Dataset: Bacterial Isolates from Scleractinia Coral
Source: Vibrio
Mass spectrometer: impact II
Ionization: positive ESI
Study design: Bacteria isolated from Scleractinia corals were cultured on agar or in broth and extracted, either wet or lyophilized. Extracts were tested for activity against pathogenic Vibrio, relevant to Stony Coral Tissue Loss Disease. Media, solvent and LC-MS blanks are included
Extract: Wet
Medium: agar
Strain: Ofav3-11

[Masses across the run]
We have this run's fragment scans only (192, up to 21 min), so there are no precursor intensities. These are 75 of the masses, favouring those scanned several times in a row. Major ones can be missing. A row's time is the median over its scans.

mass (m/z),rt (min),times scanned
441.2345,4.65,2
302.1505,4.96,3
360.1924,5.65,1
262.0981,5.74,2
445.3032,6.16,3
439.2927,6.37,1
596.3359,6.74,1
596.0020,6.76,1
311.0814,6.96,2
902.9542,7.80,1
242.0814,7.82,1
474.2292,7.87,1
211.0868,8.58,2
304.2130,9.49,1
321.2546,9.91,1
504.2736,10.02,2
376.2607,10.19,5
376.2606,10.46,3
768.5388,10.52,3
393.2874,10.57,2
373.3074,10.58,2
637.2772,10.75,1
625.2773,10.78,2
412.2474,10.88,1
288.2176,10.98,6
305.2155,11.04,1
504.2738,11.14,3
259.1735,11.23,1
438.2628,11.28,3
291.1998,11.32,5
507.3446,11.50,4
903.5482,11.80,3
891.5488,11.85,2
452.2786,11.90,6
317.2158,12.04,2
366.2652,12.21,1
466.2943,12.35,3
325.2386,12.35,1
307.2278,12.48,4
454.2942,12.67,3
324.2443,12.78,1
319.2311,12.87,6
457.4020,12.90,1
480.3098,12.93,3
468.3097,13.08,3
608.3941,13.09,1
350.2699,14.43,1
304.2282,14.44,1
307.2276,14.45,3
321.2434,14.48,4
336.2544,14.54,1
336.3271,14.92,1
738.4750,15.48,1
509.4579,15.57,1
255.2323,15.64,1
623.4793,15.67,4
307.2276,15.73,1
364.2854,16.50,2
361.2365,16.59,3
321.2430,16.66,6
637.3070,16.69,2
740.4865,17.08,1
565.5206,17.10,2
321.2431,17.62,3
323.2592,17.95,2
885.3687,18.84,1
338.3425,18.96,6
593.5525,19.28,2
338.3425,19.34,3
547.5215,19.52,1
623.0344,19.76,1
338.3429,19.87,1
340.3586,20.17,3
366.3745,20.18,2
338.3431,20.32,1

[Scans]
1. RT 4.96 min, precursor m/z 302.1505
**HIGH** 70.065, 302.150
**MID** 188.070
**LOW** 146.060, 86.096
Likely prolyltryptophan, O=C(O)C(Cc1c[nH]c2ccccc12)NC(=O)C1CCCN1 or a close isomer (C16H19N3O3, [M+H]+). Likely class: Carboxylic acids and derivatives.
Assigned peaks: 70.065 C4H8N+ | 86.096 C5H12N+ | 146.060 C9H8NO+ (C7H12N2O2 lost) | 188.070 C11H10NO2+ (C5H10N2O lost) | 302.150 C16H20N3O3+ (precursor)

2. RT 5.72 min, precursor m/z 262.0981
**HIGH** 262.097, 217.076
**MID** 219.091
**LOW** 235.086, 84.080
[M+H]+ of C16H11N3O; best candidate, uncertain: 10H-indolo[3,2-b]quinoline-11-carboxamide, NC(=O)c1c2ccccc2nc2c1[nH]c1ccccc12.
Ranked candidates for C16H11N3O [M+H]+: 10H-indolo[3,2-b]quinoline-11-carboxamide, NC(=O)c1c2ccccc2nc2c1[nH]c1ccccc12: 63% | none of these: 37%
Assigned peaks: 217.076 C15H9N2+ (CH3NO lost) | 219.091 C15H11N2+ (HNCO lost) | 235.086 C15H11N2O+ (HCN lost) | 262.097 C16H12N3O+ (precursor)

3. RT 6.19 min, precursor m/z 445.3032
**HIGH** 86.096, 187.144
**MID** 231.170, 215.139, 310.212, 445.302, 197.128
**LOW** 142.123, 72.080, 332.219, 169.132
Ion C21H41N4O6+, likely [M+H]+ of C21H40N4O6; structure open.
Assigned peaks: 72.080 C4H10N+ | 86.096 C5H12N+ | 142.123 C8H16NO+ | 187.144 C9H19N2O2+ | 197.128 C10H17N2O2+ | 215.139 C10H19N2O3+ | 231.170 C11H23N2O3+ | 310.212 C16H28N3O3+ (C5H13NO3 lost) | 445.302 C21H41N4O6+ (precursor)

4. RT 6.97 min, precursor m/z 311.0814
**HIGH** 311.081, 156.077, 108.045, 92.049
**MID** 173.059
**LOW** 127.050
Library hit: Sulfadimethoxine; C12H14N4O4S; [M+H]+; COc1cc(NS(=O)(=O)c2ccc(N)cc2)nc(OC)n1. Isomers are not excluded. Belongs to Benzene and substituted derivatives.
Assigned peaks: 92.049 C6H6N+ | 108.045 C6H6NO+ | 127.050 C5H7N2O2+ (C7H8N2O2S lost) | 156.077 C6H10N3O2+ (C6H5NO2S lost) | 311.081 C12H15N4O4S+ (precursor)

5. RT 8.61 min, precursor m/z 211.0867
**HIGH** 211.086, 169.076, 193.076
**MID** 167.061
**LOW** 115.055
Likely 1-acetyl beta carboline, CC(=O)c1nccc2c1[nH]c1ccccc12 (C13H10N2O, [M+H]+).
Ranked candidates for C13H10N2O [M+H]+: 1-acetyl beta carboline, CC(=O)c1nccc2c1[nH]c1ccccc12: 74% | 1-(3H-benzo[e]benzimidazol-2-yl)ethanone, CC(=O)c1nc2c(ccc3ccccc32)[nH]1: 5% | none of these: 21%
Assigned peaks: 115.055 C9H7+ (C4H4N2O lost) | 167.061 C11H7N2+ (C2H4O lost) | 169.076 C11H9N2+ (C2H2O lost) | 193.076 C13H9N2+ (H2O lost) | 211.086 C13H11N2O+ (precursor)

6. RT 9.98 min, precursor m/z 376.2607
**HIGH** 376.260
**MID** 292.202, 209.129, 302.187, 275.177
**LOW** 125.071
Likely CC(C)(C)C(=O)Nc1cc(NC(=O)C(C)(C)C)cc(NC(=O)C(C)(C)C)c1 (C21H33N3O3, [M+H]+). Likely class: Benzene and substituted derivatives.
Ranked candidates for C21H33N3O3 [M+H]+: CC(C)(C)C(=O)Nc1cc(NC(=O)C(C)(C)C)cc(NC(=O)C(C)(C)C)c1: 71% | none of these: 29%
Assigned peaks: 125.071 C6H9N2O+ | 209.129 C11H17N2O2+ (C10H17NO lost) | 275.177 C16H23N2O2+ (C5H11NO lost) | 292.202 C16H26N3O2+ (C5H8O lost) | 302.187 C17H24N3O2+ (C4H10O lost) | 376.260 C21H34N3O3+ (precursor)

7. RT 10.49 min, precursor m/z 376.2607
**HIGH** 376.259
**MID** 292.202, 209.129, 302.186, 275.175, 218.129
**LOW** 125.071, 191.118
[M+H]+ of C21H33N3O3; best candidate, uncertain: CC(C)(C)C(=O)Nc1cc(NC(=O)C(C)(C)C)cc(NC(=O)C(C)(C)C)c1. Likely class: Benzene and substituted derivatives.
Ranked candidates for C21H33N3O3 [M+H]+: CC(C)(C)C(=O)Nc1cc(NC(=O)C(C)(C)C)cc(NC(=O)C(C)(C)C)c1: 69% | none of these: 31%
Assigned peaks: 125.071 C6H9N2O+ | 191.118 C11H15N2O+ (C10H19NO2 lost) | 209.129 C11H17N2O2+ (C10H17NO lost) | 218.129 C12H16N3O+ (C9H18O2 lost) | 275.175 C16H23N2O2+ (C5H11NO lost) | 292.202 C16H26N3O2+ (C5H8O lost) | 302.186 C17H24N3O2+ (C4H10O lost) | 376.259 C21H34N3O3+ (precursor)

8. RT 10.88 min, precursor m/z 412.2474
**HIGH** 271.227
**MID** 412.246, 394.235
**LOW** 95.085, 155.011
Likely the lipid LPE 13:0 (C18H38NO7P, [M+H]+).
Assigned peaks: 95.085 C7H11+ | 271.227 C16H31O3+ (C2H8NO4P lost) | 394.235 C18H37NO6P+ (H2O lost) | 412.246 C18H39NO7P+ (precursor)

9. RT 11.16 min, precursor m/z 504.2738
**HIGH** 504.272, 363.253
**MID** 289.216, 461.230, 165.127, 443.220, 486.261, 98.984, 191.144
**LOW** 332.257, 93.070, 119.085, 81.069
Ion C24H43NO8P+, likely [M+H]+ of C24H42NO8P; structure open. Likely class: Glycerophospholipids.
Assigned peaks: 81.069 C6H9+ | 93.070 C7H9+ | 98.984 H4O4P+ | 119.085 C9H11+ | 165.127 C11H17O+ | 191.144 C13H19O+ | 289.216 C19H29O2+ | 332.257 C21H34NO2+ (C3H9O6P lost) | 363.253 C22H35O4+ (C2H8NO4P lost) | 443.220 C22H36O7P+ (C2H7NO lost) | 461.230 C22H38O8P+ (C2H5N lost) | 486.261 C24H41NO7P+ (H2O lost) | 504.272 C24H43NO8P+ (precursor)

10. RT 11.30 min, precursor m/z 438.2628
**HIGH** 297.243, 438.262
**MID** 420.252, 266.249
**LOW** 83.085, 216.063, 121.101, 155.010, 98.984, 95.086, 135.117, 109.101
[M+H]+ of LPE 15:1, C20H40NO7P (rule-based lipid annotation).
Assigned peaks: 83.085 C6H11+ | 95.086 C7H11+ | 98.984 H4O4P+ | 121.101 C9H13+ | 155.010 C3H8O5P+ | 216.063 C5H15NO6P+ | 266.249 C17H32NO+ (C3H9O6P lost) | 297.243 C18H33O3+ (C2H8NO4P lost) | 420.252 C20H39NO6P+ (H2O lost) | 438.262 C20H41NO7P+ (precursor)

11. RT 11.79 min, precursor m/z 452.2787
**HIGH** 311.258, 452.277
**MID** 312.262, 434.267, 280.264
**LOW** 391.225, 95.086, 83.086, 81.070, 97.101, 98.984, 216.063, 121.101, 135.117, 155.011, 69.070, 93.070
Level 3: LPE 16:1 | C21H42NO7P | [M+H]+.
Assigned peaks: 81.070 C6H9+ | 83.086 C6H11+ | 95.086 C7H11+ | 97.101 C7H13+ | 98.984 H4O4P+ | 121.101 C9H13+ | 135.117 C10H15+ | 216.063 C5H15NO6P+ | 280.264 C18H34NO+ (C3H9O6P lost) | 311.258 C19H35O3+ (C2H8NO4P lost) | 391.225 C19H36O6P+ (C2H7NO lost) | 434.267 C21H41NO6P+ (H2O lost) | 452.277 C21H43NO7P+ (precursor)

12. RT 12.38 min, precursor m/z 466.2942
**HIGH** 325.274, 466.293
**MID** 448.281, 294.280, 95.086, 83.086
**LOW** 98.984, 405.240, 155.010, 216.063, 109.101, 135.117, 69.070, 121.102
[M+H]+ of LPE 17:1, C22H44NO7P (rule-based lipid annotation).
Assigned peaks: 69.070 C5H9+ | 83.086 C6H11+ | 95.086 C7H11+ | 98.984 H4O4P+ | 109.101 C8H13+ | 121.102 C9H13+ | 135.117 C10H15+ | 155.010 C3H8O5P+ | 216.063 C5H15NO6P+ | 294.280 C19H36NO+ (C3H9O6P lost) | 325.274 C20H37O3+ (C2H8NO4P lost) | 405.240 C20H38O6P+ (C2H7NO lost) | 448.281 C22H43NO6P+ (H2O lost) | 466.293 C22H45NO7P+ (precursor)

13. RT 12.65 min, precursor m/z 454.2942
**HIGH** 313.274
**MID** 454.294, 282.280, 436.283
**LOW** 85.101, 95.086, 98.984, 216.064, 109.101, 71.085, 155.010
Fragments are those of a lysophosphatidylethanolamine. Mass fits LPE 16:0, C21H44NO7P, as [M+H]+.
Assigned peaks: 71.085 C5H11+ | 85.101 C6H13+ | 95.086 C7H11+ | 98.984 H4O4P+ | 109.101 C8H13+ | 216.064 C5H15NO6P+ | 282.280 C18H36NO+ (C3H9O6P lost) | 313.274 C19H37O3+ (C2H8NO4P lost) | 436.283 C21H43NO6P+ (H2O lost) | 454.294 C21H45NO7P+ (precursor)

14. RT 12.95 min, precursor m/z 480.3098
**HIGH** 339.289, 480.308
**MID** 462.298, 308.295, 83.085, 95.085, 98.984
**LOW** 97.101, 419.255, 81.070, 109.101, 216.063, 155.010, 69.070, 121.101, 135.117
lysophosphatidylethanolamine; LPE 18:1; C23H46NO7P; [M+H]+.
Assigned peaks: 69.070 C5H9+ | 81.070 C6H9+ | 83.085 C6H11+ | 95.085 C7H11+ | 97.101 C7H13+ | 98.984 H4O4P+ | 109.101 C8H13+ | 121.101 C9H13+ | 135.117 C10H15+ | 155.010 C3H8O5P+ | 216.063 C5H15NO6P+ | 308.295 C20H38NO+ (C3H9O6P lost) | 339.289 C21H39O3+ (C2H8NO4P lost) | 419.255 C21H40O6P+ (C2H7NO lost) | 462.298 C23H45NO6P+ (H2O lost) | 480.308 C23H47NO7P+ (precursor)

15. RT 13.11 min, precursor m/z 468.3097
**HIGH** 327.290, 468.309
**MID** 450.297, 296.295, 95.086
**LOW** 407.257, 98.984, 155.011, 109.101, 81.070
Level 3: LPE 17:0 | C22H46NO7P | [M+H]+.
Assigned peaks: 81.070 C6H9+ | 95.086 C7H11+ | 98.984 H4O4P+ | 109.101 C8H13+ | 155.011 C3H8O5P+ | 296.295 C19H38NO+ (C3H9O6P lost) | 327.290 C20H39O3+ (C2H8NO4P lost) | 407.257 C20H40O6P+ (C2H7NO lost) | 450.297 C22H45NO6P+ (H2O lost) | 468.309 C22H47NO7P+ (precursor)

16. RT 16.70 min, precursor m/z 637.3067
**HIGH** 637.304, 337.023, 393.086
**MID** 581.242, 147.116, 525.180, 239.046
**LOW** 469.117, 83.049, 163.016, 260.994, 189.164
[M+H]+ of C33H50O8P2; best candidate, uncertain: CC(C)(C)c1ccc(OP2(=O)OCC3(CO2)COP(=O)(Oc2ccc(C(C)(C)C)cc2C(C)(C)C)OC3)c(C(C)(C)C)c1.
Ranked candidates for C33H50O8P2 [M+H]+: CC(C)(C)c1ccc(OP2(=O)OCC3(CO2)COP(=O)(Oc2ccc(C(C)(C)C)cc2C(C)(C)C)OC3)c(C(C)(C)C)c1: 64% | none of these: 36%
Assigned peaks: 83.049 C5H7O+ | 147.116 C11H15+ | 163.016 C5H8O4P+ | 239.046 C11H12O4P+ | 337.023 C11H15O8P2+ | 393.086 C15H23O8P2+ | 469.117 C21H27O8P2+ (C12H24 lost) | 525.180 C25H35O8P2+ (C8H16 lost) | 581.242 C29H43O8P2+ (C4H8 lost) | 637.304 C33H51O8P2+ (precursor)

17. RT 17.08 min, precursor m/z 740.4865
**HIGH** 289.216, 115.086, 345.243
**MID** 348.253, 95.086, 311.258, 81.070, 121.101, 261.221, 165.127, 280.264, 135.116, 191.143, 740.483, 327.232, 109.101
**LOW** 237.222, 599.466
A weak lead: PS O-34:5, C40H70NO9P, [M+H]+.
Assigned peaks: 81.070 C6H9+ | 95.086 C7H11+ | 109.101 C8H13+ | 121.101 C9H13+ | 135.116 C10H15+ | 165.127 C11H17O+ | 191.143 C13H19O+ | 237.222 C16H29O+ | 261.221 C18H29O+ | 280.264 C18H34NO+ | 289.216 C19H29O2+ | 311.258 C19H35O3+ | 327.232 C22H31O2+ | 345.243 C22H33O3+ | 348.253 C21H34NO3+ | 599.466 C38H63O5+ (C2H8NO4P lost) | 740.483 C40H71NO9P+ (precursor)

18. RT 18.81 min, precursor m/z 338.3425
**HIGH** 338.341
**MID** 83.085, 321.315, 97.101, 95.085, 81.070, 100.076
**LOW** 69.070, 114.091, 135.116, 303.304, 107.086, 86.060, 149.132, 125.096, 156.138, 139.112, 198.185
Level 3: C22H43NO | [M+H]+ | FA 22:1 amide or isomer. The chain is known only by its carbons and double bonds. (fatty acid amide).
Assigned peaks: 69.070 C5H9+ | 81.070 C6H9+ | 83.085 C6H11+ | 95.085 C7H11+ | 97.101 C7H13+ | 100.076 C5H10NO+ | 107.086 C8H11+ | 114.091 C6H12NO+ | 135.116 C10H15+ | 149.132 C11H17+ | 303.304 C22H39+ (H2O + NH3 lost) | 321.315 C22H41O+ (NH3 lost) | 338.341 C22H44NO+ (precursor)

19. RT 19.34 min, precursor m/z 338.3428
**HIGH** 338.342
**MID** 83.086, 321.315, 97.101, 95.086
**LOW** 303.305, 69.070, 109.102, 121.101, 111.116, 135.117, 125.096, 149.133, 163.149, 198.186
Tentative: FA 22:1 amide (C22H43NO, [M+H]+). Class: fatty acid amide.
Assigned peaks: 69.070 C5H9+ | 83.086 C6H11+ | 95.086 C7H11+ | 97.101 C7H13+ | 109.102 C8H13+ | 111.116 C8H15+ | 121.101 C9H13+ | 135.117 C10H15+ | 149.133 C11H17+ | 303.305 C22H39+ (H2O + NH3 lost) | 321.315 C22H41O+ (NH3 lost) | 338.342 C22H44NO+ (precursor)

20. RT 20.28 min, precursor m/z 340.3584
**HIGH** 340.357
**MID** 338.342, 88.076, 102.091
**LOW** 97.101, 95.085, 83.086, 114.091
Ion C22H46NO+, likely [M+H]+ of C22H45NO; structure open.
Ranked candidates for C22H45NO [M+H]+: Docosanamide, CCCCCCCCCCCCCCCCCCCCCC(N)=O: 41% | none of these: 59%
Assigned peaks: 83.086 C6H11+ | 88.076 C4H10NO+ | 95.085 C7H11+ | 97.101 C7H13+ | 102.091 C5H12NO+ | 114.091 C6H12NO+ | 340.357 C22H46NO+ (precursor)

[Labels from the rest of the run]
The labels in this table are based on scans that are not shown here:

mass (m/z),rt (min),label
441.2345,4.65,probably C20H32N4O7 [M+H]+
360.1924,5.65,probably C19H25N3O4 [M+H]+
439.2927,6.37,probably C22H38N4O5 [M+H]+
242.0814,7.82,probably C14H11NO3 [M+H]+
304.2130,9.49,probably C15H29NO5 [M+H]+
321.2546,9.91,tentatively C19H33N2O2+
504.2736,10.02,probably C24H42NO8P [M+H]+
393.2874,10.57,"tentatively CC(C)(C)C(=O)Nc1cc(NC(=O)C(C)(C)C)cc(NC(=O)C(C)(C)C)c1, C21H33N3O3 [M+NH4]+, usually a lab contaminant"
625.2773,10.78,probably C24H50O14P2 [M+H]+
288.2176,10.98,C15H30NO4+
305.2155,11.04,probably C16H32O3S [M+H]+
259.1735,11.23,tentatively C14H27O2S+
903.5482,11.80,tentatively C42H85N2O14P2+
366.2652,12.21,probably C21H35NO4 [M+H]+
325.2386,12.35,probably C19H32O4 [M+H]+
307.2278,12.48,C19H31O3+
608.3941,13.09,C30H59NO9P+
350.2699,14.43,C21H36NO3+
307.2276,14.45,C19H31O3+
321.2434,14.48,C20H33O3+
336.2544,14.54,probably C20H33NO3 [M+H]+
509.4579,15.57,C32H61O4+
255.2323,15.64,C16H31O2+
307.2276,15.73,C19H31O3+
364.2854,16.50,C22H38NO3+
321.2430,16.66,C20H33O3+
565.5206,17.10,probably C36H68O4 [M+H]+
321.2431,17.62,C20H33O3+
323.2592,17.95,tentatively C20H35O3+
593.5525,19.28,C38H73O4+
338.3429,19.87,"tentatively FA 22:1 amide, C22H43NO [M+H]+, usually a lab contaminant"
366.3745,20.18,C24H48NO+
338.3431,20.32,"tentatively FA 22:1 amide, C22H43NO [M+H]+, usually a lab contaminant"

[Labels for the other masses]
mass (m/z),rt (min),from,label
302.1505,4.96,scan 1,"likely prolyltryptophan or an isomer, C16H19N3O3 [M+H]+"
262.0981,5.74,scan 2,"tentatively 10H-indolo[3,2-b]quinoline-11-carboxamide, C16H11N3O [M+H]+"
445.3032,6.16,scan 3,probably C21H40N4O6 [M+H]+
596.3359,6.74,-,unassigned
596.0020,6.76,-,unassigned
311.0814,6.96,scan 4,"putatively Sulfadimethoxine, C12H14N4O4S [M+H]+, often an added standard"
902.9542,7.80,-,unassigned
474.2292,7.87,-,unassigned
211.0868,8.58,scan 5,"likely 1-acetyl beta carboline, C13H10N2O [M+H]+"
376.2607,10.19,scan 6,"likely CC(C)(C)C(=O)Nc1cc(NC(=O)C(C)(C)C)cc(NC(=O)C(C)(C)C)c1, C21H33N3O3 [M+H]+, usually a lab contaminant"
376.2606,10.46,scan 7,"tentatively CC(C)(C)C(=O)Nc1cc(NC(=O)C(C)(C)C)cc(NC(=O)C(C)(C)C)c1, C21H33N3O3 [M+H]+, usually a lab contaminant"
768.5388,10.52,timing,"probably [2M+NH4]+ of the molecule that gives 376.2606 (C21H33N3O3), usually a lab contaminant"
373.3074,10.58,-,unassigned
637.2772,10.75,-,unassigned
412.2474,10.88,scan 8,"likely LPE 13:0, C18H38NO7P [M+H]+, often an added standard"
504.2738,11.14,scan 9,probably C24H42NO8P [M+H]+
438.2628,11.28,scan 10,"LPE 15:1, C20H40NO7P [M+H]+"
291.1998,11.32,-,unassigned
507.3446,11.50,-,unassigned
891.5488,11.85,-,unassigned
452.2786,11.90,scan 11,"LPE 16:1, C21H42NO7P [M+H]+"
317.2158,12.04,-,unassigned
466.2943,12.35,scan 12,"LPE 17:1, C22H44NO7P [M+H]+"
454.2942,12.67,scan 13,"LPE 16:0, C21H44NO7P [M+H]+"
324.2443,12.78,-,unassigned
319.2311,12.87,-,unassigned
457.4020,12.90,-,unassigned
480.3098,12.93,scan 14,"LPE 18:1, C23H46NO7P [M+H]+"
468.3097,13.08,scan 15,"LPE 17:0, C22H46NO7P [M+H]+"
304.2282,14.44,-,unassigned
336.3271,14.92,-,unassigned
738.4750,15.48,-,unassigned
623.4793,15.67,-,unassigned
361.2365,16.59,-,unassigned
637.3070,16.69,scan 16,"tentatively CC(C)(C)c1ccc(OP2(=O)OCC3(CO2)COP(=O)(Oc2ccc(C(C)(C)C)cc2C(C)(C)C)OC3)c(C(C)(C)C)c1, C33H50O8P2 [M+H]+, usually a lab contaminant"
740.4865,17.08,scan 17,"tentatively PS O-34:5, C40H70NO9P [M+H]+"
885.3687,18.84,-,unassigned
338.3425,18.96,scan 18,"tentatively FA 22:1 amide or an isomer, C22H43NO [M+H]+, usually a lab contaminant"
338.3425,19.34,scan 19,"tentatively FA 22:1 amide or an isomer, C22H43NO [M+H]+, usually a lab contaminant"
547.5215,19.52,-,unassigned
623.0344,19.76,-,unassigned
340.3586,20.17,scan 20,probably C22H45NO [M+H]+

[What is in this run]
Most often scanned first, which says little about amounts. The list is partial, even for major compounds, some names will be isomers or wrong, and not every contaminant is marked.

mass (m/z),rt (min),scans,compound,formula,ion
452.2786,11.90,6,LPE 16:1,C21H42NO7P,[M+H]+
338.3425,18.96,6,"tentatively FA 22:1 amide or an isomer, usually a lab contaminant",C22H43NO,[M+H]+
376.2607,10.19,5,"likely CC(C)(C)C(=O)Nc1cc(NC(=O)C(C)(C)C)cc(NC(=O)C(C)(C)C)c1, usually a lab contaminant",C21H33N3O3,[M+H]+
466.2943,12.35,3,LPE 17:1,C22H44NO7P,[M+H]+
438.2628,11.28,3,LPE 15:1,C20H40NO7P,[M+H]+
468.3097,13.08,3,LPE 17:0,C22H46NO7P,[M+H]+
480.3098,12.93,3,LPE 18:1,C23H46NO7P,[M+H]+
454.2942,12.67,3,LPE 16:0,C21H44NO7P,[M+H]+
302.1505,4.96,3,likely prolyltryptophan or an isomer,C16H19N3O3,[M+H]+
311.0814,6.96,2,"putatively Sulfadimethoxine, often an added standard",C12H14N4O4S,[M+H]+
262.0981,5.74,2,"tentatively 10H-indolo[3,2-b]quinoline-11-carboxamide",C16H11N3O,[M+H]+
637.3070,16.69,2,"tentatively CC(C)(C)c1ccc(OP2(=O)OCC3(CO2)COP(=O)(Oc2ccc(C(C)(C)C)cc2C(C)(C)C)OC3)c(C(C)(C)C)c1, usually a lab contaminant",C33H50O8P2,[M+H]+
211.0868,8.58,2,likely 1-acetyl beta carboline,C13H10N2O,[M+H]+
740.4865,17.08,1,tentatively PS O-34:5,C40H70NO9P,[M+H]+
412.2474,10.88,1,"likely LPE 13:0, often an added standard",C18H38NO7P,[M+H]+